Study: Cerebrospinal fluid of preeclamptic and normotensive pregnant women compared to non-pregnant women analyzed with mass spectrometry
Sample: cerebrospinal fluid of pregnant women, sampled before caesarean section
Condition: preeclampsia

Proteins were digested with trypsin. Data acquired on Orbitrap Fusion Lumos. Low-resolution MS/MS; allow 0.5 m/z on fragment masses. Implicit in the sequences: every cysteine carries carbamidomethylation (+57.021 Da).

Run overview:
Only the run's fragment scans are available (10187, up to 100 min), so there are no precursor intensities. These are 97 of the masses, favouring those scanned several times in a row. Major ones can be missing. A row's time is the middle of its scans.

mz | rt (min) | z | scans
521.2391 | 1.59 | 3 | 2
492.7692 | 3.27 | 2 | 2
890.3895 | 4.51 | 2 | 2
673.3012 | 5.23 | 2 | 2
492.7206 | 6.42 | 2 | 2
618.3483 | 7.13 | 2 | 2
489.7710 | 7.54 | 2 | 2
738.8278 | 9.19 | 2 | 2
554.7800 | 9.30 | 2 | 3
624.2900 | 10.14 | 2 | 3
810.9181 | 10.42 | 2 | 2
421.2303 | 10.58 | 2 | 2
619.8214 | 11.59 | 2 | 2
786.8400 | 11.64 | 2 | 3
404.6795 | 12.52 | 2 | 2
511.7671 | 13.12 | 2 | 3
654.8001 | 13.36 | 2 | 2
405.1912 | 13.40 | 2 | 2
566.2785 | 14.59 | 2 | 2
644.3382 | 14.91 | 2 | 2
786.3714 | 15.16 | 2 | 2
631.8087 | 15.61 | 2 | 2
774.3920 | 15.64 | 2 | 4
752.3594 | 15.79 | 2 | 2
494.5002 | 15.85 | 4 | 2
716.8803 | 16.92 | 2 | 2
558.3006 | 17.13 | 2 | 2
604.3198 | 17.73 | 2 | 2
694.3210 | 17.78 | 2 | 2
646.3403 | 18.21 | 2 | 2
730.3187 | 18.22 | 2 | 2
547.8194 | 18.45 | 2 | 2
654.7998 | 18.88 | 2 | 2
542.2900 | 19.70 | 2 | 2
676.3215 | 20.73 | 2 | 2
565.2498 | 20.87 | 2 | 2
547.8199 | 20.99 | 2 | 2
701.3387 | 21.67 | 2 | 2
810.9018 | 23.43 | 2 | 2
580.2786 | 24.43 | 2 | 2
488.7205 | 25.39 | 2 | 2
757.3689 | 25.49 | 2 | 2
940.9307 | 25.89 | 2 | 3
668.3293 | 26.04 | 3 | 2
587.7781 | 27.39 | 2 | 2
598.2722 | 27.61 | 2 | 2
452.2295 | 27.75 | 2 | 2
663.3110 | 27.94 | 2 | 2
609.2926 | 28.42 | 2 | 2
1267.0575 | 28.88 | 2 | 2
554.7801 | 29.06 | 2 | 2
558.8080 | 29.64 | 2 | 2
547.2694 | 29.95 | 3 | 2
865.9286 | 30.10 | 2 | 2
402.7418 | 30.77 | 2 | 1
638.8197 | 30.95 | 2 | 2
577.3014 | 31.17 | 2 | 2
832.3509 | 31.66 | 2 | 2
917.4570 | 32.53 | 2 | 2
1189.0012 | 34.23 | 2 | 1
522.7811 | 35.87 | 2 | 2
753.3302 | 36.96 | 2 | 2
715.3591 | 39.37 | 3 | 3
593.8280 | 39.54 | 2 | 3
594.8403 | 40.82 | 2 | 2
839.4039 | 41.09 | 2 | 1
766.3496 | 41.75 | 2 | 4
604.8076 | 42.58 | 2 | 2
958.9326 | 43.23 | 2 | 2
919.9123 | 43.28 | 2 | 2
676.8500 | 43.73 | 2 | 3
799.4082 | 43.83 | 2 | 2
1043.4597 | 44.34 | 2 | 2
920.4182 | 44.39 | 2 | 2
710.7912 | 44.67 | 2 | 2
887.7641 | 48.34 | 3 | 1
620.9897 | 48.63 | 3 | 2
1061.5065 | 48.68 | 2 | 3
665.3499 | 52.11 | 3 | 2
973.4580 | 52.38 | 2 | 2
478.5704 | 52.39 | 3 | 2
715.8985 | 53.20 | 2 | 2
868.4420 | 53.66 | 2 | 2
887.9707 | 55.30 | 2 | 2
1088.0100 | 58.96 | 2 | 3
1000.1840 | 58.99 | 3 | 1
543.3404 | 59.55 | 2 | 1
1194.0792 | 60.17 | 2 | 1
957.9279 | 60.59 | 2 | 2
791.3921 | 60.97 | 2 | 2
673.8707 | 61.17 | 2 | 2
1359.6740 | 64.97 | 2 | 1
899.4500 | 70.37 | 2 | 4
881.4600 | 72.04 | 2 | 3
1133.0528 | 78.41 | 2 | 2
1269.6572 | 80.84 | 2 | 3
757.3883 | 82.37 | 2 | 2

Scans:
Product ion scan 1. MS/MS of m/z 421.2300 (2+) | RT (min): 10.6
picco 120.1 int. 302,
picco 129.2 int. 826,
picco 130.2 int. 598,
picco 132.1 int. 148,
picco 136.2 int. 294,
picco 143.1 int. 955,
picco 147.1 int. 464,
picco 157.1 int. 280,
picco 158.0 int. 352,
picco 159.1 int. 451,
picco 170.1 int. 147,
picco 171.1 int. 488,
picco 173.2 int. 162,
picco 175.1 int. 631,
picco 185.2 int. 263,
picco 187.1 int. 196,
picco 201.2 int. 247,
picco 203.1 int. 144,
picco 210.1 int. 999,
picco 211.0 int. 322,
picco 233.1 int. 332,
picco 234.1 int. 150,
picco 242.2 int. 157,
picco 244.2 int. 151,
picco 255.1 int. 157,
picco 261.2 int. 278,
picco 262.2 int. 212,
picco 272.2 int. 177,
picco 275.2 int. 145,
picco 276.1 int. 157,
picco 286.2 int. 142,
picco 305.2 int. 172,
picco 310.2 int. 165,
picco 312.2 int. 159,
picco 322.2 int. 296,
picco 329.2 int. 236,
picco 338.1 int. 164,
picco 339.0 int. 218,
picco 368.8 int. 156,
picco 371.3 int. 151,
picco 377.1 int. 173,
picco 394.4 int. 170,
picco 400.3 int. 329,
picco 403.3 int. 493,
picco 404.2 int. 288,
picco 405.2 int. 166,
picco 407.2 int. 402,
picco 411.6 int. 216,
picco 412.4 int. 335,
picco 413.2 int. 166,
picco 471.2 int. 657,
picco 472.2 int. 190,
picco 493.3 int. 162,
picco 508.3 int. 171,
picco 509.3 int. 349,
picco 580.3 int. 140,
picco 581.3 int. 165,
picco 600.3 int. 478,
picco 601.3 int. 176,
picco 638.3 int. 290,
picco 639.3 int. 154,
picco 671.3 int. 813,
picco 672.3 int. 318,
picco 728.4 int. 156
Sequences that fit:
* GLAEAAGPR (prob. 99%)
Protein: Membrane protein FAM174A (FAM174A, Q8TBP5)
Peak identities:
picco 120.1 int. 302 <?>,
picco 129.2 int. 826 <?>,
picco 130.2 int. 598 <?>,
picco 132.1 int. 148 <?>,
picco 136.2 int. 294 <?>,
picco 143.1 int. 955 <a2>,
picco 147.1 int. 464 <?>,
picco 157.1 int. 280 <y1-H2O>,
picco 158.0 int. 352 <?>,
picco 159.1 int. 451 <?>,
picco 170.1 int. 147 <?>,
picco 171.1 int. 488 <b2>,
picco 173.2 int. 162 <?>,
picco 175.1 int. 631 <y1>,
picco 185.2 int. 263 <?>,
picco 187.1 int. 196 <?>,
picco 201.2 int. 247 <?>,
picco 203.1 int. 144 <?>,
picco 210.1 int. 999 <?>,
picco 211.0 int. 322 <?>,
picco 233.1 int. 332 <?>,
picco 234.1 int. 150 <?>,
picco 242.2 int. 157 <b3>,
picco 244.2 int. 151 <?>,
picco 255.1 int. 157 <y2-NH3>,
picco 261.2 int. 278 <?>,
picco 262.2 int. 212 <?>,
picco 272.2 int. 177 <y2>,
picco 275.2 int. 145 <?>,
picco 276.1 int. 157 <?>,
picco 286.2 int. 142 <?>,
picco 305.2 int. 172 <?>,
picco 310.2 int. 165 <?>,
picco 312.2 int. 159 <y3-NH3>,
picco 322.2 int. 296 <?>,
picco 329.2 int. 236 <y3>,
picco 338.1 int. 164 <?>,
picco 339.0 int. 218 <?>,
picco 368.8 int. 156 <?>,
picco 371.3 int. 151 <?>,
picco 377.1 int. 173 <?>,
picco 394.4 int. 170 <?>,
picco 400.3 int. 329 <y4>,
picco 403.3 int. 493 <?>,
picco 404.2 int. 288 <?>,
picco 405.2 int. 166 <?>,
picco 407.2 int. 402 <?>,
picco 411.6 int. 216 <?>,
picco 412.4 int. 335 <precursor-H2O++>,
picco 413.2 int. 166 <?>,
picco 471.2 int. 657 <y5>,
picco 472.2 int. 190 <y5 13C>,
picco 493.3 int. 162 <?>,
picco 508.3 int. 171 <?>,
picco 509.3 int. 349 <?>,
picco 580.3 int. 140 <?>,
picco 581.3 int. 165 <?>,
picco 600.3 int. 478 <y6>,
picco 601.3 int. 176 <y6 13C>,
picco 638.3 int. 290 <?>,
picco 639.3 int. 154 <?>,
picco 671.3 int. 813 <y7>,
picco 672.3 int. 318 <y7 13C>,
picco 728.4 int. 156 <?>

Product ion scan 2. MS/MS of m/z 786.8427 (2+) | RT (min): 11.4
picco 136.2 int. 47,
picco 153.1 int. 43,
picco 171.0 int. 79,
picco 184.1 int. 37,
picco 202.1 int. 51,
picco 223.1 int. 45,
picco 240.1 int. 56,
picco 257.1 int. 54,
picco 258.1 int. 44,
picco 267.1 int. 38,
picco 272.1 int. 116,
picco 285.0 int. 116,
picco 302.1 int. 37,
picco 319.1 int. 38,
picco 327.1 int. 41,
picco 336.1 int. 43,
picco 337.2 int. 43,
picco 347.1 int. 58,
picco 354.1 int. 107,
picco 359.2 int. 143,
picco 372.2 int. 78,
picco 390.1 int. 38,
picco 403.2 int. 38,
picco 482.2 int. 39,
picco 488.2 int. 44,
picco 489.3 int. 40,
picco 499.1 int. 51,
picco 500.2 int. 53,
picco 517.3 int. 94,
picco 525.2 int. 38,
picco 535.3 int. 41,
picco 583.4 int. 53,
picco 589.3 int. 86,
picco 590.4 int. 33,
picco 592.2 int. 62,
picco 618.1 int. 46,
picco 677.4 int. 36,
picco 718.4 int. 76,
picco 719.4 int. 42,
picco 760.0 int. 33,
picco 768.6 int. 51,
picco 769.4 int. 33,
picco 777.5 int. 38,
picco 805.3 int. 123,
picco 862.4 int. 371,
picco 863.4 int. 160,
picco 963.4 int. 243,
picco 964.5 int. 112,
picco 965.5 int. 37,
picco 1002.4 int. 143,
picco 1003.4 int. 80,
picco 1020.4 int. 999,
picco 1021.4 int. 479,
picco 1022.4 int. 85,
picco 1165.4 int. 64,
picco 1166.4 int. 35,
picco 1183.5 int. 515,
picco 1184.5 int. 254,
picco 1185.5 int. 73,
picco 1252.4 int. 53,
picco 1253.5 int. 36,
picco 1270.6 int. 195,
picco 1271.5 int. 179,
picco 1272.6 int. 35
Sequences that fit:
* GGSTSYGTGSETESPR (prob. 99%)
Protein: Fibrinogen alpha chain (FGA, P02671)
Peak identities:
picco 136.2 int. 47 <?>,
picco 153.1 int. 43 <?>,
picco 171.0 int. 79 <?>,
picco 184.1 int. 37 <b3-H2O>,
picco 202.1 int. 51 <b3>,
picco 223.1 int. 45 <?>,
picco 240.1 int. 56 <?>,
picco 257.1 int. 54 <?>,
picco 258.1 int. 44 <?>,
picco 267.1 int. 38 <?>,
picco 272.1 int. 116 <y2>,
picco 285.0 int. 116 <b4-H2O>,
picco 302.1 int. 37 <?>,
picco 319.1 int. 38 <?>,
picco 327.1 int. 41 <?>,
picco 336.1 int. 43 <?>,
picco 337.2 int. 43 <?>,
picco 347.1 int. 58 <?>,
picco 354.1 int. 107 <?>,
picco 359.2 int. 143 <y3>,
picco 372.2 int. 78 <b5-H2O>,
picco 390.1 int. 38 <b5>,
picco 403.2 int. 38 <?>,
picco 482.2 int. 39 <y9++>,
picco 488.2 int. 44 <y4>,
picco 489.3 int. 40 <?>,
picco 499.1 int. 51 <?>,
picco 500.2 int. 53 <?>,
picco 517.3 int. 94 <?>,
picco 525.2 int. 38 <a6>,
picco 535.3 int. 41 <b6-H2O>,
picco 583.4 int. 53 <?>,
picco 589.3 int. 86 <y5>,
picco 590.4 int. 33 <y5 13C>,
picco 592.2 int. 62 <?>,
picco 618.1 int. 46 <?>,
picco 677.4 int. 36 <?>,
picco 718.4 int. 76 <y6>,
picco 719.4 int. 42 <y6 13C>,
picco 760.0 int. 33 <?>,
picco 768.6 int. 51 <?>,
picco 769.4 int. 33 <?>,
picco 777.5 int. 38 <?>,
picco 805.3 int. 123 <y7>,
picco 862.4 int. 371 <y8>,
picco 863.4 int. 160 <y8 13C>,
picco 963.4 int. 243 <y9>,
picco 964.5 int. 112 <y9 13C>,
picco 965.5 int. 37 <?>,
picco 1002.4 int. 143 <y10-H2O>,
picco 1003.4 int. 80 <?>,
picco 1020.4 int. 999 <y10>,
picco 1021.4 int. 479 <y10 13C>,
picco 1022.4 int. 85 <?>,
picco 1165.4 int. 64 <y11-H2O>,
picco 1166.4 int. 35 <?>,
picco 1183.5 int. 515 <y11>,
picco 1184.5 int. 254 <y11 13C>,
picco 1185.5 int. 73 <?>,
picco 1252.4 int. 53 <y12-H2O>,
picco 1253.5 int. 36 <?>,
picco 1270.6 int. 195 <y12>,
picco 1271.5 int. 179 <y12 13C>,
picco 1272.6 int. 35 <?>

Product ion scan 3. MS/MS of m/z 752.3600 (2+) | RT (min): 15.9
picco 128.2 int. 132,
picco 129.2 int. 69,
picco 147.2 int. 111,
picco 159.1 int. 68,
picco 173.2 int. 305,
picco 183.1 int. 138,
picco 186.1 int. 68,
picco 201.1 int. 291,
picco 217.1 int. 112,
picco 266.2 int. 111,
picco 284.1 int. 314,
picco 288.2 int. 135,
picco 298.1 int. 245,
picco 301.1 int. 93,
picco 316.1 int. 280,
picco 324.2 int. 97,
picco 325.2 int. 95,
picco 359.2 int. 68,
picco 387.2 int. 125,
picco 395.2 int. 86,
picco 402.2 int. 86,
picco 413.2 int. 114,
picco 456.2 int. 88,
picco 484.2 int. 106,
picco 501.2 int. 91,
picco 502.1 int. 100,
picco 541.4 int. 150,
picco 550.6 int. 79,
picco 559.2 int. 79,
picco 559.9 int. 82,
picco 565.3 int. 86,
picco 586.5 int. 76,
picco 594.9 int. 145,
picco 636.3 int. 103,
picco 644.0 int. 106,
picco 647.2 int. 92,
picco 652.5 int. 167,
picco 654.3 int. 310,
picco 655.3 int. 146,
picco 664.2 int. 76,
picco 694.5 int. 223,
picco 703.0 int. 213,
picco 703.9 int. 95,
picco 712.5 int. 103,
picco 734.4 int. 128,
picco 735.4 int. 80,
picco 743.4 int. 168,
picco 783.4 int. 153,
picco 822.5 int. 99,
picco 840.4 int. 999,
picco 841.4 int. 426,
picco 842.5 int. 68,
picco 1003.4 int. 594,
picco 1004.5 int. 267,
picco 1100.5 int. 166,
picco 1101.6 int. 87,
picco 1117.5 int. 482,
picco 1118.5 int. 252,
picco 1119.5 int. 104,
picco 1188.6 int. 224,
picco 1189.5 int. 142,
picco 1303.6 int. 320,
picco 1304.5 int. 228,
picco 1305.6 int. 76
Sequences that fit:
* VTDANYGELQEHK (prob. 99%)
Protein: V-set and transmembrane domain-containing protein 2A (VSTM2A, Q8TAG5)
Peak identities:
picco 128.2 int. 132 <?>,
picco 129.2 int. 69 <?>,
picco 147.2 int. 111 <y1>,
picco 159.1 int. 68 <?>,
picco 173.2 int. 305 <a2>,
picco 183.1 int. 138 <b2-H2O>,
picco 186.1 int. 68 <?>,
picco 201.1 int. 291 <b2>,
picco 217.1 int. 112 <?>,
picco 266.2 int. 111 <y2-H2O>,
picco 284.1 int. 314 <y2>,
picco 288.2 int. 135 <a3>,
picco 298.1 int. 245 <b3-H2O>,
picco 301.1 int. 93 <?>,
picco 316.1 int. 280 <b3>,
picco 324.2 int. 97 <?>,
picco 325.2 int. 95 <?>,
picco 359.2 int. 68 <a4>,
picco 387.2 int. 125 <b4>,
picco 395.2 int. 86 <y3-H2O>,
picco 402.2 int. 86 <?>,
picco 413.2 int. 114 <y3>,
picco 456.2 int. 88 <?>,
picco 484.2 int. 106 <b5-NH3>,
picco 501.2 int. 91 <b5>,
picco 502.1 int. 100 <y8++>,
picco 541.4 int. 150 <y4>,
picco 550.6 int. 79 <?>,
picco 559.2 int. 79 <y9++>,
picco 559.9 int. 82 <?>,
picco 565.3 int. 86 <?>,
picco 586.5 int. 76 <?>,
picco 594.9 int. 145 <y10++>,
picco 636.3 int. 103 <y5-H2O or a6>,
picco 644.0 int. 106 <?>,
picco 647.2 int. 92 <b6-NH3>,
picco 652.5 int. 167 <y11++>,
picco 654.3 int. 310 <y5>,
picco 655.3 int. 146 <y5 13C>,
picco 664.2 int. 76 <b6>,
picco 694.5 int. 223 <?>,
picco 703.0 int. 213 <y12++>,
picco 703.9 int. 95 <?>,
picco 712.5 int. 103 <?>,
picco 734.4 int. 128 <?>,
picco 735.4 int. 80 <?>,
picco 743.4 int. 168 <precursor-H2O++>,
picco 783.4 int. 153 <y6>,
picco 822.5 int. 99 <?>,
picco 840.4 int. 999 <y7>,
picco 841.4 int. 426 <y7 13C>,
picco 842.5 int. 68 <?>,
picco 1003.4 int. 594 <y8>,
picco 1004.5 int. 267 <y8 13C>,
picco 1100.5 int. 166 <y9-NH3>,
picco 1101.6 int. 87 <y9-NH3 13C>,
picco 1117.5 int. 482 <y9>,
picco 1118.5 int. 252 <y9 13C>,
picco 1119.5 int. 104 <?>,
picco 1188.6 int. 224 <y10>,
picco 1189.5 int. 142 <y10 13C>,
picco 1303.6 int. 320 <y11>,
picco 1304.5 int. 228 <y11 13C>,
picco 1305.6 int. 76 <?>

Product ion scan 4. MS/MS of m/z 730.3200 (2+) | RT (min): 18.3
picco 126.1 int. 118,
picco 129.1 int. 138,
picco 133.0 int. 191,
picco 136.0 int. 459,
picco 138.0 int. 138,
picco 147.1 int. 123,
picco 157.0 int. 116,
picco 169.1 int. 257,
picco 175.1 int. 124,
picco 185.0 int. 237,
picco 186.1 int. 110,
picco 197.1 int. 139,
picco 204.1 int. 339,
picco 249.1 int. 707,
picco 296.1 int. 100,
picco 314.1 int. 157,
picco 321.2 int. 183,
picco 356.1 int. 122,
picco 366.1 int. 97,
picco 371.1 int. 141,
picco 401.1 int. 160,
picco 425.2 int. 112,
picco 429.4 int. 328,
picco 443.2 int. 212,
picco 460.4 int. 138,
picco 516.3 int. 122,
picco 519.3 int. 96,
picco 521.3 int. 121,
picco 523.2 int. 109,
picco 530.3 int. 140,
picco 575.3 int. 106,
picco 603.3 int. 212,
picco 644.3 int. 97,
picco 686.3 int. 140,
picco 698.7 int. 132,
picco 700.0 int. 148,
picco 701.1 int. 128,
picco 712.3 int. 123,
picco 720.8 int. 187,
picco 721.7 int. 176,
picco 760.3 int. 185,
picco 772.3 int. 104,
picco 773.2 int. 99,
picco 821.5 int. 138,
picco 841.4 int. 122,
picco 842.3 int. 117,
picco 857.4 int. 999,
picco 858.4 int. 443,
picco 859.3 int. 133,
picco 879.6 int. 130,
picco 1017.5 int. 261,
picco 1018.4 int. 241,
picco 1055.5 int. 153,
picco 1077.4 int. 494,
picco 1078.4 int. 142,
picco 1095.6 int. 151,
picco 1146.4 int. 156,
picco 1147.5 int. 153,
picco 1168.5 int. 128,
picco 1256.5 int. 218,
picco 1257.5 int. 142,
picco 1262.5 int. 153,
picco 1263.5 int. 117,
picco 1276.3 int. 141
Sequences that fit:
* SPEECPPLCSQR (prob. 99%)
Protein: Multiple epidermal growth factor-like domains protein 8 (MEGF8, Q7Z7M0)
Peak identities:
picco 126.1 int. 118 <?>,
picco 129.1 int. 138 <?>,
picco 133.0 int. 191 <?>,
picco 136.0 int. 459 <?>,
picco 138.0 int. 138 <?>,
picco 147.1 int. 123 <?>,
picco 157.0 int. 116 <a2 or y1-H2O>,
picco 169.1 int. 257 <?>,
picco 175.1 int. 124 <y1>,
picco 185.0 int. 237 <b2>,
picco 186.1 int. 110 <?>,
picco 197.1 int. 139 <?>,
picco 204.1 int. 339 <?>,
picco 249.1 int. 707 <?>,
picco 296.1 int. 100 <b3-H2O>,
picco 314.1 int. 157 <b3>,
picco 321.2 int. 183 <?>,
picco 356.1 int. 122 <?>,
picco 366.1 int. 97 <?>,
picco 371.1 int. 141 <?>,
picco 401.1 int. 160 <?>,
picco 425.2 int. 112 <b4-H2O>,
picco 429.4 int. 328 <y7++>,
picco 443.2 int. 212 <b4>,
picco 460.4 int. 138 <?>,
picco 516.3 int. 122 <?>,
picco 519.3 int. 96 <?>,
picco 521.3 int. 121 <?>,
picco 523.2 int. 109 <?>,
picco 530.3 int. 140 <?>,
picco 575.3 int. 106 <a5>,
picco 603.3 int. 212 <b5>,
picco 644.3 int. 97 <?>,
picco 686.3 int. 140 <?>,
picco 698.7 int. 132 <?>,
picco 700.0 int. 148 <?>,
picco 701.1 int. 128 <?>,
picco 712.3 int. 123 <?>,
picco 720.8 int. 187 <?>,
picco 721.7 int. 176 <?>,
picco 760.3 int. 185 <y6>,
picco 772.3 int. 104 <?>,
picco 773.2 int. 99 <?>,
picco 821.5 int. 138 <?>,
picco 841.4 int. 122 <?>,
picco 842.3 int. 117 <?>,
picco 857.4 int. 999 <y7>,
picco 858.4 int. 443 <y7 13C>,
picco 859.3 int. 133 <?>,
picco 879.6 int. 130 <?>,
picco 1017.5 int. 261 <y8>,
picco 1018.4 int. 241 <?>,
picco 1055.5 int. 153 <?>,
picco 1077.4 int. 494 <?>,
picco 1078.4 int. 142 <?>,
picco 1095.6 int. 151 <?>,
picco 1146.4 int. 156 <y9>,
picco 1147.5 int. 153 <?>,
picco 1168.5 int. 128 <?>,
picco 1256.5 int. 218 <?>,
picco 1257.5 int. 142 <?>,
picco 1262.5 int. 153 <?>,
picco 1263.5 int. 117 <?>,
picco 1276.3 int. 141 <?>

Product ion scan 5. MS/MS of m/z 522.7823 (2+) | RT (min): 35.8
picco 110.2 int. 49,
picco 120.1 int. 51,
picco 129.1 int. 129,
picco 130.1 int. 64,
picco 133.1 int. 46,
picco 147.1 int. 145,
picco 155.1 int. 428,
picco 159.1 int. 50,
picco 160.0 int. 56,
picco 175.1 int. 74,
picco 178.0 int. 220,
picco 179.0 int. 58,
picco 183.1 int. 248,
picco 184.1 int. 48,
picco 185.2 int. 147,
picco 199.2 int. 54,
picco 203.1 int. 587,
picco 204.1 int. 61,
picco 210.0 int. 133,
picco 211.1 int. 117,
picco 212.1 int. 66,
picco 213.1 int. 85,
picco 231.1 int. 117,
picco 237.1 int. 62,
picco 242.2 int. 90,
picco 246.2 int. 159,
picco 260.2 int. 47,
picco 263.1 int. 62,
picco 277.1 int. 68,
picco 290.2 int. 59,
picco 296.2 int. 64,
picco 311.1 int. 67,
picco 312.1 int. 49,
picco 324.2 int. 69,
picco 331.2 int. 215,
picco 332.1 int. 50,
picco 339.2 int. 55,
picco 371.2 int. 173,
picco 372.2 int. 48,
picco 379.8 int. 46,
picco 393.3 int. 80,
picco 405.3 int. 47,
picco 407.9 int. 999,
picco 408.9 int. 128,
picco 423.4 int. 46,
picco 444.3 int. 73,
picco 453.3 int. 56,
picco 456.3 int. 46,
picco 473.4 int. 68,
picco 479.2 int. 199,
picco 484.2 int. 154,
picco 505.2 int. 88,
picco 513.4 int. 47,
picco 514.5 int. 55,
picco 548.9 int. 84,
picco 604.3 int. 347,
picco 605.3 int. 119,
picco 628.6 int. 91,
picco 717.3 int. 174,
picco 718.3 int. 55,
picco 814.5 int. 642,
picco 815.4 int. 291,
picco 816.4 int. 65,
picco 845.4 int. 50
Sequences that fit:
* VMPICLPSK (prob. 99%)
Protein: Haptoglobin (HP, P00738) (or a close relative)
Peak identities:
picco 110.2 int. 49 <?>,
picco 120.1 int. 51 <?>,
picco 129.1 int. 129 <y1-H2O>,
picco 130.1 int. 64 <?>,
picco 133.1 int. 46 <?>,
picco 147.1 int. 145 <y1>,
picco 155.1 int. 428 <?>,
picco 159.1 int. 50 <?>,
picco 160.0 int. 56 <?>,
picco 175.1 int. 74 <?>,
picco 178.0 int. 220 <?>,
picco 179.0 int. 58 <?>,
picco 183.1 int. 248 <?>,
picco 184.1 int. 48 <?>,
picco 185.2 int. 147 <?>,
picco 199.2 int. 54 <?>,
picco 203.1 int. 587 <a2>,
picco 204.1 int. 61 <?>,
picco 210.0 int. 133 <?>,
picco 211.1 int. 117 <?>,
picco 212.1 int. 66 <?>,
picco 213.1 int. 85 <b2-H2O>,
picco 231.1 int. 117 <b2>,
picco 237.1 int. 62 <?>,
picco 242.2 int. 90 <?>,
picco 246.2 int. 159 <?>,
picco 260.2 int. 47 <?>,
picco 263.1 int. 62 <?>,
picco 277.1 int. 68 <?>,
picco 290.2 int. 59 <?>,
picco 296.2 int. 64 <?>,
picco 311.1 int. 67 <?>,
picco 312.1 int. 49 <?>,
picco 324.2 int. 69 <?>,
picco 331.2 int. 215 <y3>,
picco 332.1 int. 50 <?>,
picco 339.2 int. 55 <?>,
picco 371.2 int. 173 <?>,
picco 372.2 int. 48 <?>,
picco 379.8 int. 46 <?>,
picco 393.3 int. 80 <?>,
picco 405.3 int. 47 <?>,
picco 407.9 int. 999 <y7++>,
picco 408.9 int. 128 <?>,
picco 423.4 int. 46 <?>,
picco 444.3 int. 73 <y4>,
picco 453.3 int. 56 <?>,
picco 456.3 int. 46 <?>,
picco 473.4 int. 68 <?>,
picco 479.2 int. 199 <?>,
picco 484.2 int. 154 <?>,
picco 505.2 int. 88 <?>,
picco 513.4 int. 47 <?>,
picco 514.5 int. 55 <?>,
picco 548.9 int. 84 <?>,
picco 604.3 int. 347 <y5>,
picco 605.3 int. 119 <y5 13C>,
picco 628.6 int. 91 <?>,
picco 717.3 int. 174 <y6>,
picco 718.3 int. 55 <y6 13C>,
picco 814.5 int. 642 <y7>,
picco 815.4 int. 291 <y7 13C>,
picco 816.4 int. 65 <?>,
picco 845.4 int. 50 <?>

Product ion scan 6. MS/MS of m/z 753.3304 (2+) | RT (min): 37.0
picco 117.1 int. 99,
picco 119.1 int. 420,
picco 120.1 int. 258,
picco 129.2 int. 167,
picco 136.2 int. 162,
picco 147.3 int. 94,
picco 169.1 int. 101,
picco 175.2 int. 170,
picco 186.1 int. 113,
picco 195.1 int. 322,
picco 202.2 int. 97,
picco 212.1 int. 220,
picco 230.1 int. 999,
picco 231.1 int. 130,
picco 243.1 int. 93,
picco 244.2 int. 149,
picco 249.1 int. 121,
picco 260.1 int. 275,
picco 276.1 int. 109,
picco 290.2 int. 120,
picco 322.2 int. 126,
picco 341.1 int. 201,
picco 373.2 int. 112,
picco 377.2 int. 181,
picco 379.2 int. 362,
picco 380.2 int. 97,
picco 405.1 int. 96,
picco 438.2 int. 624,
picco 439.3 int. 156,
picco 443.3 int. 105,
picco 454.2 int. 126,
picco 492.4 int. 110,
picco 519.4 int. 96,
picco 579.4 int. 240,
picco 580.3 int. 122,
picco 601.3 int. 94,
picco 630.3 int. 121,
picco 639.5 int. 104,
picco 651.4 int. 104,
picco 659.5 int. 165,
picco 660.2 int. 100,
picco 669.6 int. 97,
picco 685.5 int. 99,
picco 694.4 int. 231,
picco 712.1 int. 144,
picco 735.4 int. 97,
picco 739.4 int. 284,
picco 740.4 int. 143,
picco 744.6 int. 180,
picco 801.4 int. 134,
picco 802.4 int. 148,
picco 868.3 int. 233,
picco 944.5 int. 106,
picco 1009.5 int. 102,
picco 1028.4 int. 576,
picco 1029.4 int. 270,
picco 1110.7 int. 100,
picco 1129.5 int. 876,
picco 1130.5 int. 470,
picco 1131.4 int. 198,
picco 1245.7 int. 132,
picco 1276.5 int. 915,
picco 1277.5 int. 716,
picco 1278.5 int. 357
Sequences that fit:
* TQFTCECSIGFR (prob. 99%)
Protein: Nidogen-1 (NID1, P14543)
Peak identities:
picco 117.1 int. 99 <?>,
picco 119.1 int. 420 <?>,
picco 120.1 int. 258 <F immonium>,
picco 129.2 int. 167 <?>,
picco 136.2 int. 162 <?>,
picco 147.3 int. 94 <?>,
picco 169.1 int. 101 <?>,
picco 175.2 int. 170 <y1>,
picco 186.1 int. 113 <?>,
picco 195.1 int. 322 <?>,
picco 202.2 int. 97 <a2>,
picco 212.1 int. 220 <b2-H2O>,
picco 230.1 int. 999 <b2>,
picco 231.1 int. 130 <?>,
picco 243.1 int. 93 <?>,
picco 244.2 int. 149 <?>,
picco 249.1 int. 121 <?>,
picco 260.1 int. 275 <?>,
picco 276.1 int. 109 <?>,
picco 290.2 int. 120 <?>,
picco 322.2 int. 126 <y2>,
picco 341.1 int. 201 <?>,
picco 373.2 int. 112 <?>,
picco 377.2 int. 181 <b3>,
picco 379.2 int. 362 <y3>,
picco 380.2 int. 97 <y3 13C>,
picco 405.1 int. 96 <?>,
picco 438.2 int. 624 <?>,
picco 439.3 int. 156 <?>,
picco 443.3 int. 105 <?>,
picco 454.2 int. 126 <?>,
picco 492.4 int. 110 <y4>,
picco 519.4 int. 96 <?>,
picco 579.4 int. 240 <y5>,
picco 580.3 int. 122 <y5 13C>,
picco 601.3 int. 94 <?>,
picco 630.3 int. 121 <?>,
picco 639.5 int. 104 <?>,
picco 651.4 int. 104 <?>,
picco 659.5 int. 165 <?>,
picco 660.2 int. 100 <?>,
picco 669.6 int. 97 <?>,
picco 685.5 int. 99 <?>,
picco 694.4 int. 231 <?>,
picco 712.1 int. 144 <?>,
picco 735.4 int. 97 <?>,
picco 739.4 int. 284 <y6>,
picco 740.4 int. 143 <y6 13C>,
picco 744.6 int. 180 <precursor-H2O++>,
picco 801.4 int. 134 <?>,
picco 802.4 int. 148 <?>,
picco 868.3 int. 233 <y7>,
picco 944.5 int. 106 <?>,
picco 1009.5 int. 102 <?>,
picco 1028.4 int. 576 <y8>,
picco 1029.4 int. 270 <y8 13C>,
picco 1110.7 int. 100 <?>,
picco 1129.5 int. 876 <y9>,
picco 1130.5 int. 470 <y9 13C>,
picco 1131.4 int. 198 <?>,
picco 1245.7 int. 132 <?>,
picco 1276.5 int. 915 <y10>,
picco 1277.5 int. 716 <y10 13C>,
picco 1278.5 int. 357 <?>

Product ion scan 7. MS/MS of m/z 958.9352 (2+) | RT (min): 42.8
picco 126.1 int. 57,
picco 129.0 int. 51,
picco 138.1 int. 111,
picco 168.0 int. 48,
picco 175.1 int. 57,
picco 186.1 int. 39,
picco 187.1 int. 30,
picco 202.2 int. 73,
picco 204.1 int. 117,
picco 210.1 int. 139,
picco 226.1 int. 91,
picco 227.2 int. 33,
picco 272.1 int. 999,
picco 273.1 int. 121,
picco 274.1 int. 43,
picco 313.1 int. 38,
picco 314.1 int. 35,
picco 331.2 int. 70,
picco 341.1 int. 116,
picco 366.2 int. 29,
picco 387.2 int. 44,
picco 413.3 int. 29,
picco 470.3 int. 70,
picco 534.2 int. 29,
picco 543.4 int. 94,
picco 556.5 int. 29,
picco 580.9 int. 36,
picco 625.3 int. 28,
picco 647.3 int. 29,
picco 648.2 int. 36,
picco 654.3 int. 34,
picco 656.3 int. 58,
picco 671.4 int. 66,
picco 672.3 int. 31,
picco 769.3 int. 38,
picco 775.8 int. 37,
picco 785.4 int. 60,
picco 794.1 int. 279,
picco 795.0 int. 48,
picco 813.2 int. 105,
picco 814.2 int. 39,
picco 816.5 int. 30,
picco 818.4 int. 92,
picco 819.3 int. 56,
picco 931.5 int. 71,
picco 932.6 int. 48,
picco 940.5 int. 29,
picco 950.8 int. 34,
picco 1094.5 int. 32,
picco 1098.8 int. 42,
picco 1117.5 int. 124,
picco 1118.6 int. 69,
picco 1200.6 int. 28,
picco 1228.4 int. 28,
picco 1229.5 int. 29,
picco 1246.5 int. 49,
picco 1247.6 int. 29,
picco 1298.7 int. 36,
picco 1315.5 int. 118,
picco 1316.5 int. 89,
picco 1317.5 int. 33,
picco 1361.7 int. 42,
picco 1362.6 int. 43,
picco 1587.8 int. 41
Sequences that fit:
* NSEPQDEGELFQGVDPR (prob. 99%)
Protein: Neurosecretory protein VGF (VGF, O15240)
Peak identities:
picco 126.1 int. 57 <?>,
picco 129.0 int. 51 <?>,
picco 138.1 int. 111 <?>,
picco 168.0 int. 48 <?>,
picco 175.1 int. 57 <y1>,
picco 186.1 int. 39 <?>,
picco 187.1 int. 30 <?>,
picco 202.2 int. 73 <b2>,
picco 204.1 int. 117 <?>,
picco 210.1 int. 139 <?>,
picco 226.1 int. 91 <?>,
picco 227.2 int. 33 <?>,
picco 272.1 int. 999 <y2>,
picco 273.1 int. 121 <?>,
picco 274.1 int. 43 <?>,
picco 313.1 int. 38 <b3-H2O>,
picco 314.1 int. 35 <?>,
picco 331.2 int. 70 <b3>,
picco 341.1 int. 116 <?>,
picco 366.2 int. 29 <?>,
picco 387.2 int. 44 <y3>,
picco 413.3 int. 29 <?>,
picco 470.3 int. 70 <?>,
picco 534.2 int. 29 <?>,
picco 543.4 int. 94 <y5>,
picco 556.5 int. 29 <?>,
picco 580.9 int. 36 <?>,
picco 625.3 int. 28 <?>,
picco 647.3 int. 29 <?>,
picco 648.2 int. 36 <?>,
picco 654.3 int. 34 <?>,
picco 656.3 int. 58 <?>,
picco 671.4 int. 66 <?>,
picco 672.3 int. 31 <?>,
picco 769.3 int. 38 <?>,
picco 775.8 int. 37 <?>,
picco 785.4 int. 60 <?>,
picco 794.1 int. 279 <y14++>,
picco 795.0 int. 48 <?>,
picco 813.2 int. 105 <?>,
picco 814.2 int. 39 <?>,
picco 816.5 int. 30 <?>,
picco 818.4 int. 92 <y7>,
picco 819.3 int. 56 <y7 13C>,
picco 931.5 int. 71 <y8>,
picco 932.6 int. 48 <y8 13C>,
picco 940.5 int. 29 <?>,
picco 950.8 int. 34 <?>,
picco 1094.5 int. 32 <?>,
picco 1098.8 int. 42 <?>,
picco 1117.5 int. 124 <y10>,
picco 1118.6 int. 69 <y10 13C>,
picco 1200.6 int. 28 <?>,
picco 1228.4 int. 28 <?>,
picco 1229.5 int. 29 <?>,
picco 1246.5 int. 49 <?>,
picco 1247.6 int. 29 <?>,
picco 1298.7 int. 36 <?>,
picco 1315.5 int. 118 <?>,
picco 1316.5 int. 89 <?>,
picco 1317.5 int. 33 <?>,
picco 1361.7 int. 42 <y12>,
picco 1362.6 int. 43 <y12 13C>,
picco 1587.8 int. 41 <?>

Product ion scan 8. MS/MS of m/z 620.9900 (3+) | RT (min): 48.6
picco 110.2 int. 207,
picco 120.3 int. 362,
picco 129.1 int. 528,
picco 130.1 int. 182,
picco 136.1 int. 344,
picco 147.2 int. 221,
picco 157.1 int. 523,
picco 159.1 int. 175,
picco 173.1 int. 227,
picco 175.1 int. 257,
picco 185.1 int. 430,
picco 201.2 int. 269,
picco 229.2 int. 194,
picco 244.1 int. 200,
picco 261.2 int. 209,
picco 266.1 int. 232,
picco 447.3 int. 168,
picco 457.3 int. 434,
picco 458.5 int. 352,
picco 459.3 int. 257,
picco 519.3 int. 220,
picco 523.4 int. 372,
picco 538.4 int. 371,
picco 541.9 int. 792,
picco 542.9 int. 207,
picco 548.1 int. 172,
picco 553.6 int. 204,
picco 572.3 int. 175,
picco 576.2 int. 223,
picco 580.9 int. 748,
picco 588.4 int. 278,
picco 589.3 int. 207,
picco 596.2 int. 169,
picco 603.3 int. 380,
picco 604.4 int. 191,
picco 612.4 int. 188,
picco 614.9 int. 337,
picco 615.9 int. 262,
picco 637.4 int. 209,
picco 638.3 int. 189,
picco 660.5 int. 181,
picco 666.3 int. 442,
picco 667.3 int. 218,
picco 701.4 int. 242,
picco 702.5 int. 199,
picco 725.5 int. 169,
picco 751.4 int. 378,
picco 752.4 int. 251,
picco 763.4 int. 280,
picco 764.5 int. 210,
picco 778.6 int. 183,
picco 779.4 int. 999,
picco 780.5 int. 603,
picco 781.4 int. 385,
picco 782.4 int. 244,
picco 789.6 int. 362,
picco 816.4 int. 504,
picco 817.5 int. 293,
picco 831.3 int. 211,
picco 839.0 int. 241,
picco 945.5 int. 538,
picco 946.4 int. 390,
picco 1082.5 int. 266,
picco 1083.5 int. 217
Sequences that fit:
* RFNTFIHEDIWNIR (prob. 99%)
Protein: Ribonuclease 4 (RNASE4, P34096)
Peak identities:
picco 110.2 int. 207 <?>,
picco 120.3 int. 362 <F immonium>,
picco 129.1 int. 528 <a1>,
picco 130.1 int. 182 <?>,
picco 136.1 int. 344 <?>,
picco 147.2 int. 221 <?>,
picco 157.1 int. 523 <y1-H2O>,
picco 159.1 int. 175 <W immonium>,
picco 173.1 int. 227 <?>,
picco 175.1 int. 257 <y1>,
picco 185.1 int. 430 <?>,
picco 201.2 int. 269 <?>,
picco 229.2 int. 194 <?>,
picco 244.1 int. 200 <?>,
picco 261.2 int. 209 <?>,
picco 266.1 int. 232 <?>,
picco 447.3 int. 168 <?>,
picco 457.3 int. 434 <?>,
picco 458.5 int. 352 <b7++>,
picco 459.3 int. 257 <?>,
picco 519.3 int. 220 <b4>,
picco 523.4 int. 372 <b8++>,
picco 538.4 int. 371 <?>,
picco 541.9 int. 792 <y8++>,
picco 542.9 int. 207 <?>,
picco 548.1 int. 172 <?>,
picco 553.6 int. 204 <?>,
picco 572.3 int. 175 <?>,
picco 576.2 int. 223 <?>,
picco 580.9 int. 748 <b9++>,
picco 588.4 int. 278 <y4>,
picco 589.3 int. 207 <?>,
picco 596.2 int. 169 <?>,
picco 603.3 int. 380 <?>,
picco 604.4 int. 191 <?>,
picco 612.4 int. 188 <?>,
picco 614.9 int. 337 <precursor-H2O+++>,
picco 615.9 int. 262 <?>,
picco 637.4 int. 209 <b10++>,
picco 638.3 int. 189 <?>,
picco 660.5 int. 181 <?>,
picco 666.3 int. 442 <b5>,
picco 667.3 int. 218 <b5 13C>,
picco 701.4 int. 242 <y5>,
picco 702.5 int. 199 <?>,
picco 725.5 int. 169 <?>,
picco 751.4 int. 378 <?>,
picco 752.4 int. 251 <?>,
picco 763.4 int. 280 <?>,
picco 764.5 int. 210 <?>,
picco 778.6 int. 183 <?>,
picco 779.4 int. 999 <b6 or y12++>,
picco 780.5 int. 603 <?>,
picco 781.4 int. 385 <?>,
picco 782.4 int. 244 <?>,
picco 789.6 int. 362 <?>,
picco 816.4 int. 504 <y6>,
picco 817.5 int. 293 <y6 13C>,
picco 831.3 int. 211 <?>,
picco 839.0 int. 241 <?>,
picco 945.5 int. 538 <y7>,
picco 946.4 int. 390 <y7 13C>,
picco 1082.5 int. 266 <y8>,
picco 1083.5 int. 217 <y8 13C>

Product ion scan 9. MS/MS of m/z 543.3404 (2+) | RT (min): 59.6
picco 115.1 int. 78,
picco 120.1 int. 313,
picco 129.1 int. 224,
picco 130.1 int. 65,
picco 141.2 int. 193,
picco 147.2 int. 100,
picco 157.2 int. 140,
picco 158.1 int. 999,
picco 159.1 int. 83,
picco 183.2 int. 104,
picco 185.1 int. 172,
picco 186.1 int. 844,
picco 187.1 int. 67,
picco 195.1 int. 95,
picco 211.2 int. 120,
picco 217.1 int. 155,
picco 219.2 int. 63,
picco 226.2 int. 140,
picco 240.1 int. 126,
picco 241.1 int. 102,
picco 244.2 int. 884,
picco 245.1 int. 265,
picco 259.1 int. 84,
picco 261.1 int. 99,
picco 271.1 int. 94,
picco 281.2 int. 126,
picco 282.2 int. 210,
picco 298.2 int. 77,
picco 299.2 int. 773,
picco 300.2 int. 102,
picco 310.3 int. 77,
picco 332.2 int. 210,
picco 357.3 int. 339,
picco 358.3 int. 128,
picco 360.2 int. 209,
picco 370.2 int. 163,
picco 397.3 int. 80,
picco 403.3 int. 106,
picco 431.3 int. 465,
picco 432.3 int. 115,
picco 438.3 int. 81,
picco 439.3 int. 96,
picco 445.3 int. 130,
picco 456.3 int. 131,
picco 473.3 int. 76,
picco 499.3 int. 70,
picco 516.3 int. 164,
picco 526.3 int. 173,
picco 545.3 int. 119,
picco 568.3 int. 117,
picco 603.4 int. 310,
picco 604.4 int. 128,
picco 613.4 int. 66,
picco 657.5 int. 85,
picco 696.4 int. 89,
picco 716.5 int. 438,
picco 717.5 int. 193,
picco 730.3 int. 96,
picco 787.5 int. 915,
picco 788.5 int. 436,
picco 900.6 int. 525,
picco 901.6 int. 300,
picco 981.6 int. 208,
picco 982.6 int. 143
Sequences that fit:
* NALALFVLPK (prob. 99%)
Protein: Thyroxine-binding globulin (SERPINA7, P05543)
Peak identities:
picco 115.1 int. 78 <?>,
picco 120.1 int. 313 <F immonium>,
picco 129.1 int. 224 <y1-H2O>,
picco 130.1 int. 65 <?>,
picco 141.2 int. 193 <?>,
picco 147.2 int. 100 <y1>,
picco 157.2 int. 140 <?>,
picco 158.1 int. 999 <a2>,
picco 159.1 int. 83 <?>,
picco 183.2 int. 104 <?>,
picco 185.1 int. 172 <?>,
picco 186.1 int. 844 <b2>,
picco 187.1 int. 67 <?>,
picco 195.1 int. 95 <?>,
picco 211.2 int. 120 <?>,
picco 217.1 int. 155 <?>,
picco 219.2 int. 63 <?>,
picco 226.2 int. 140 <y2-H2O>,
picco 240.1 int. 126 <?>,
picco 241.1 int. 102 <?>,
picco 244.2 int. 884 <y2>,
picco 245.1 int. 265 <?>,
picco 259.1 int. 84 <?>,
picco 261.1 int. 99 <?>,
picco 271.1 int. 94 <a3>,
picco 281.2 int. 126 <b3-H2O>,
picco 282.2 int. 210 <b3-NH3>,
picco 298.2 int. 77 <?>,
picco 299.2 int. 773 <b3>,
picco 300.2 int. 102 <?>,
picco 310.3 int. 77 <?>,
picco 332.2 int. 210 <?>,
picco 357.3 int. 339 <y3>,
picco 358.3 int. 128 <?>,
picco 360.2 int. 209 <?>,
picco 370.2 int. 163 <b4>,
picco 397.3 int. 80 <?>,
picco 403.3 int. 106 <?>,
picco 431.3 int. 465 <?>,
picco 432.3 int. 115 <?>,
picco 438.3 int. 81 <y4-H2O>,
picco 439.3 int. 96 <y4-NH3>,
picco 445.3 int. 130 <?>,
picco 456.3 int. 131 <y4>,
picco 473.3 int. 76 <?>,
picco 499.3 int. 70 <?>,
picco 516.3 int. 164 <?>,
picco 526.3 int. 173 <?>,
picco 545.3 int. 119 <?>,
picco 568.3 int. 117 <?>,
picco 603.4 int. 310 <y5>,
picco 604.4 int. 128 <y5 13C>,
picco 613.4 int. 66 <b6-NH3>,
picco 657.5 int. 85 <?>,
picco 696.4 int. 89 <?>,
picco 716.5 int. 438 <y6>,
picco 717.5 int. 193 <y6 13C>,
picco 730.3 int. 96 <?>,
picco 787.5 int. 915 <y7>,
picco 788.5 int. 436 <y7 13C>,
picco 900.6 int. 525 <y8>,
picco 901.6 int. 300 <y8 13C>,
picco 981.6 int. 208 <?>,
picco 982.6 int. 143 <?>

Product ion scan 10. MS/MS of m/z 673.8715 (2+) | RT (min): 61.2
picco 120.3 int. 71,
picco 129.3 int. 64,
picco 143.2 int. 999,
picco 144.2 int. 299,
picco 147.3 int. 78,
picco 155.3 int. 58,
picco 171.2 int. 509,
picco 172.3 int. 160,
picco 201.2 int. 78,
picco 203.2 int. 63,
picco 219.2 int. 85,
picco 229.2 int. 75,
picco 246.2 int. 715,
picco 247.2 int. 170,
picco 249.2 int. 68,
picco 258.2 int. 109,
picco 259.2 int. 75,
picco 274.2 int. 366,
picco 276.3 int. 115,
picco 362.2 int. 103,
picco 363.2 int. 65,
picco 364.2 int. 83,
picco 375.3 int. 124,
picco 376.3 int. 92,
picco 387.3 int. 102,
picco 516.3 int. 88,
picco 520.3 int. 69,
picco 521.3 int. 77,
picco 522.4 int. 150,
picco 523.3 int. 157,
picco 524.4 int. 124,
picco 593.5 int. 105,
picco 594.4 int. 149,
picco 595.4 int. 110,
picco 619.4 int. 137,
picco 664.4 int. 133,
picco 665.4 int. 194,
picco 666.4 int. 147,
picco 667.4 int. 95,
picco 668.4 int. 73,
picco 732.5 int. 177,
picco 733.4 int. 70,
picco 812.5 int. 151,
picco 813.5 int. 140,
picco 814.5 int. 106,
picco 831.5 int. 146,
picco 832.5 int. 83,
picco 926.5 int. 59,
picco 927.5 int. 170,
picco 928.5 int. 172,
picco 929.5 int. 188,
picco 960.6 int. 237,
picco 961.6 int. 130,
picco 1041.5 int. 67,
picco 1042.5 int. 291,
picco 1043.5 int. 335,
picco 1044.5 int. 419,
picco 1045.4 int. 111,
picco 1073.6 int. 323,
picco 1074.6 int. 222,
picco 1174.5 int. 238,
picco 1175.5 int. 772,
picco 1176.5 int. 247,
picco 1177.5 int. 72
Sequences that fit:
* CIIEVLSNALSK (prob. 99%)
Protein: Secretogranin-1 (CHGB, P05060)
Peak identities:
picco 120.3 int. 71 <?>,
picco 129.3 int. 64 <?>,
picco 143.2 int. 999 <?>,
picco 144.2 int. 299 <?>,
picco 147.3 int. 78 <y1>,
picco 155.3 int. 58 <?>,
picco 171.2 int. 509 <?>,
picco 172.3 int. 160 <?>,
picco 201.2 int. 78 <?>,
picco 203.2 int. 63 <?>,
picco 219.2 int. 85 <?>,
picco 229.2 int. 75 <?>,
picco 246.2 int. 715 <a2>,
picco 247.2 int. 170 <?>,
picco 249.2 int. 68 <?>,
picco 258.2 int. 109 <?>,
picco 259.2 int. 75 <?>,
picco 274.2 int. 366 <b2>,
picco 276.3 int. 115 <?>,
picco 362.2 int. 103 <?>,
picco 363.2 int. 65 <?>,
picco 364.2 int. 83 <?>,
picco 375.3 int. 124 <?>,
picco 376.3 int. 92 <?>,
picco 387.3 int. 102 <b3>,
picco 516.3 int. 88 <b4>,
picco 520.3 int. 69 <?>,
picco 521.3 int. 77 <?>,
picco 522.4 int. 150 <?>,
picco 523.3 int. 157 <?>,
picco 524.4 int. 124 <?>,
picco 593.5 int. 105 <?>,
picco 594.4 int. 149 <?>,
picco 595.4 int. 110 <?>,
picco 619.4 int. 137 <y6>,
picco 664.4 int. 133 <?>,
picco 665.4 int. 194 <?>,
picco 666.4 int. 147 <?>,
picco 667.4 int. 95 <?>,
picco 668.4 int. 73 <?>,
picco 732.5 int. 177 <y7>,
picco 733.4 int. 70 <y7 13C>,
picco 812.5 int. 151 <?>,
picco 813.5 int. 140 <?>,
picco 814.5 int. 106 <?>,
picco 831.5 int. 146 <y8>,
picco 832.5 int. 83 <y8 13C>,
picco 926.5 int. 59 <?>,
picco 927.5 int. 170 <?>,
picco 928.5 int. 172 <?>,
picco 929.5 int. 188 <b8>,
picco 960.6 int. 237 <y9>,
picco 961.6 int. 130 <y9 13C>,
picco 1041.5 int. 67 <?>,
picco 1042.5 int. 291 <?>,
picco 1043.5 int. 335 <?>,
picco 1044.5 int. 419 <?>,
picco 1045.4 int. 111 <?>,
picco 1073.6 int. 323 <y10>,
picco 1074.6 int. 222 <y10 13C>,
picco 1174.5 int. 238 <?>,
picco 1175.5 int. 772 <?>,
picco 1176.5 int. 247 <?>,
picco 1177.5 int. 72 <?>

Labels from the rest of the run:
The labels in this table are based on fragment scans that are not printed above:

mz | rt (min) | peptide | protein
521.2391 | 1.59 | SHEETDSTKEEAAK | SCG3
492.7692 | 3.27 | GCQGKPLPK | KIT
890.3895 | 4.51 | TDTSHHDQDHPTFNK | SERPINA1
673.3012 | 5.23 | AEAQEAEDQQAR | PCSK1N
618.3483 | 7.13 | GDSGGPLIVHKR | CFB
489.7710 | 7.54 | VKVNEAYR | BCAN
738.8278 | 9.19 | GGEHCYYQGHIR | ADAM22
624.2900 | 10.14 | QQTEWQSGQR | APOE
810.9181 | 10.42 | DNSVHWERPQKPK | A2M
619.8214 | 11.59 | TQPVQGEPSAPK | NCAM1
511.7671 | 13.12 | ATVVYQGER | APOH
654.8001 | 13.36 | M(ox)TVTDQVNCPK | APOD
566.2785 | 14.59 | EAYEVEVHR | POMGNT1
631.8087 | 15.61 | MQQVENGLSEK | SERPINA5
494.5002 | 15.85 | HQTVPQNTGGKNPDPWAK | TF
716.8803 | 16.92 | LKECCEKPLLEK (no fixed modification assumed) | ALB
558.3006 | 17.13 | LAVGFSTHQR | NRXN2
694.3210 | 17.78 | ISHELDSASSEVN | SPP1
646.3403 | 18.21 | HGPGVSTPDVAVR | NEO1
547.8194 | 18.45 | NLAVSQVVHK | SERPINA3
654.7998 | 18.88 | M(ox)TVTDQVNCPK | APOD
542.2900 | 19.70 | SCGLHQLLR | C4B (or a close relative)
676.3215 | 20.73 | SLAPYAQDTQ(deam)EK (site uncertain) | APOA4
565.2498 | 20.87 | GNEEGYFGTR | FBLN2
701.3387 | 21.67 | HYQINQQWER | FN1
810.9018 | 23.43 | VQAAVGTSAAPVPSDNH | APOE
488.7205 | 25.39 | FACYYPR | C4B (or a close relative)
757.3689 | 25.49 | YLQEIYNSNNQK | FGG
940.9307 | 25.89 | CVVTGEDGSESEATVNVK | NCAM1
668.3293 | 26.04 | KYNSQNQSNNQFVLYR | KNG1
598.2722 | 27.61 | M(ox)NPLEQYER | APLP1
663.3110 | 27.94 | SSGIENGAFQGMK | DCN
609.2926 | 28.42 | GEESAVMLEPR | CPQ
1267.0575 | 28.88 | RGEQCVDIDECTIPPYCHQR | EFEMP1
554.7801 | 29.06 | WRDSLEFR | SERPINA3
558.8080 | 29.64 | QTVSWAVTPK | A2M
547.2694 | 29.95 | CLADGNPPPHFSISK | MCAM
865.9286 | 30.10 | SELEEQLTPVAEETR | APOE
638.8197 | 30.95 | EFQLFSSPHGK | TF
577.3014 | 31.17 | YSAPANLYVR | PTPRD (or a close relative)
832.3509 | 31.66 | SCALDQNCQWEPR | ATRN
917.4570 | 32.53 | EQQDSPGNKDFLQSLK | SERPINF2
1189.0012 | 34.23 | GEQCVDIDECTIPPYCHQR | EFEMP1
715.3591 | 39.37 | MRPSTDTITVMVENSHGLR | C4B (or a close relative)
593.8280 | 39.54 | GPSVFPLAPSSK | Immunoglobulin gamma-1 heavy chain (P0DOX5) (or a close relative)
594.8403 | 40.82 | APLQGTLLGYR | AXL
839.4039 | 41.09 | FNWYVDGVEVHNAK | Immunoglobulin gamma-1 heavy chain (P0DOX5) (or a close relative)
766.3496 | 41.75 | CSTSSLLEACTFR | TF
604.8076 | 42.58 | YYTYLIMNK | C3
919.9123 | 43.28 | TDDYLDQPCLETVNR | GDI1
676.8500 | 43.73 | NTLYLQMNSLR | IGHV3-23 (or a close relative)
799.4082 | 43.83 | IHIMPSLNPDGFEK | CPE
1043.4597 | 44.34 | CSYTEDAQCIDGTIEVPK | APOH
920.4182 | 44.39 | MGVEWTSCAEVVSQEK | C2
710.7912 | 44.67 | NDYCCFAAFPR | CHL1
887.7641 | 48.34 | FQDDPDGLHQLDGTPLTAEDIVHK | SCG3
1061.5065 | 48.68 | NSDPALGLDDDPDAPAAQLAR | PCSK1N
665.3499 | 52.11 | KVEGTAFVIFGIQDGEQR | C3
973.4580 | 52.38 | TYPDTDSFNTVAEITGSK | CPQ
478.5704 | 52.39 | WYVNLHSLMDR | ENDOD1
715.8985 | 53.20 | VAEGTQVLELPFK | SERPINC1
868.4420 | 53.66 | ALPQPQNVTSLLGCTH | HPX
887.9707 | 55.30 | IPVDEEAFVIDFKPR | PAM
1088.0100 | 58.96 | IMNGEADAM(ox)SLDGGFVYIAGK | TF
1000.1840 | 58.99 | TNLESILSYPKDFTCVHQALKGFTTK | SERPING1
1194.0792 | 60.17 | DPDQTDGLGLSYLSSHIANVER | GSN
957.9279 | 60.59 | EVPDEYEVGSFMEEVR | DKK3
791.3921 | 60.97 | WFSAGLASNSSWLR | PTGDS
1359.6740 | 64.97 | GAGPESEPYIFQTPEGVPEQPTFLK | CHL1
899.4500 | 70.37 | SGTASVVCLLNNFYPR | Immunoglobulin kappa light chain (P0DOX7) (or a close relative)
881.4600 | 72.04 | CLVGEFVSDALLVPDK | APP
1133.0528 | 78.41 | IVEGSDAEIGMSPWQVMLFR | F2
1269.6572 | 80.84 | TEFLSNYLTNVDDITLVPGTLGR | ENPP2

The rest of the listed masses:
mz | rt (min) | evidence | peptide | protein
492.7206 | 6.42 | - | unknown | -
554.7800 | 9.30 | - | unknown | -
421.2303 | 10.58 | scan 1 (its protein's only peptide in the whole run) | GLAEAAGPR | FAM174A (rests on one peptide)
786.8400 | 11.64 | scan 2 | GGSTSYGTGSETESPR | FGA
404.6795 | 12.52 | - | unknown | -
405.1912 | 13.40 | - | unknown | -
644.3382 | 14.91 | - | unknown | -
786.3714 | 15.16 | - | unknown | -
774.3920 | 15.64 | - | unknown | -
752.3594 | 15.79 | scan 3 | VTDANYGELQEHK | VSTM2A
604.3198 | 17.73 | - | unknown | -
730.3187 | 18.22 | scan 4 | SPEECPPLCSQR | MEGF8
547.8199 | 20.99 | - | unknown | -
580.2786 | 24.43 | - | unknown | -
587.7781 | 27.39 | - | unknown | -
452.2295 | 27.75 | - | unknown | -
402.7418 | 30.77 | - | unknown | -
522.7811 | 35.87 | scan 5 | VMPICLPSK | HP (or a close relative)
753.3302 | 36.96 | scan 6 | TQFTCECSIGFR | NID1
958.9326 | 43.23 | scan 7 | NSEPQDEGELFQGVDPR | VGF
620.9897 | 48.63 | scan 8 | RFNTFIHEDIWNIR | RNASE4
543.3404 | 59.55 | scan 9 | NALALFVLPK | SERPINA7
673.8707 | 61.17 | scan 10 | CIIEVLSNALSK | CHGB
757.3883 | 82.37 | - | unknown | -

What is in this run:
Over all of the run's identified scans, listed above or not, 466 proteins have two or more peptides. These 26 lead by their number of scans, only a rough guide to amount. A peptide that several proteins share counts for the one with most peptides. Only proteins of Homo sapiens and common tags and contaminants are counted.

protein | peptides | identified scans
Albumin (ALB, P02768) | 93 | 1155
Serotransferrin (TF, P02787) | 80 | 353
Complement C3 (C3, P01024) | 118 | 247
Cystatin-C (CST3, P01034) | 14 | 168
Prostaglandin-H2 D-isomerase (PTGDS, P41222) | 11 | 156
Alpha-2-macroglobulin (A2M, P01023) | 77 | 150
Complement C4-B (C4B, P0C0L5) | 86 | 143
Alpha-1-antitrypsin (SERPINA1, P01009) | 36 | 119
Secretogranin-1 (CHGB, P05060) | 58 | 114
Fibronectin (FN1, P02751) | 74 | 109
Ceruloplasmin (CP, P00450) | 55 | 104
Complement factor H (CFH, P08603) | 59 | 90
Gelsolin (GSN, P06396) | 42 | 90
Immunoglobulin gamma-1 heavy chain (P0DOX5) (or a close relative) | 19 | 88
Clusterin (CLU, P10909) | 27 | 86
Apolipoprotein E (APOE, P02649) | 32 | 76
Contactin-1 (CNTN1, Q12860) | 49 | 71
SPARC-like protein 1 (SPARCL1, Q14515) | 36 | 69
Immunoglobulin kappa light chain (P0DOX7) (or a close relative) | 14 | 67
Autotaxin (ENPP2, Q13822) | 40 | 62
Vitamin D-binding protein (GC, P02774) | 33 | 59
Fibrinogen beta chain (FGB, P02675) | 33 | 55
Hemopexin (HPX, P02790) | 27 | 55
Fibrinogen alpha chain (FGA, P02671) | 26 | 55
Neural cell adhesion molecule L1-like protein (CHL1, O00533) | 34 | 54
Calsyntenin-1 (CLSTN1, O94985) | 40 | 52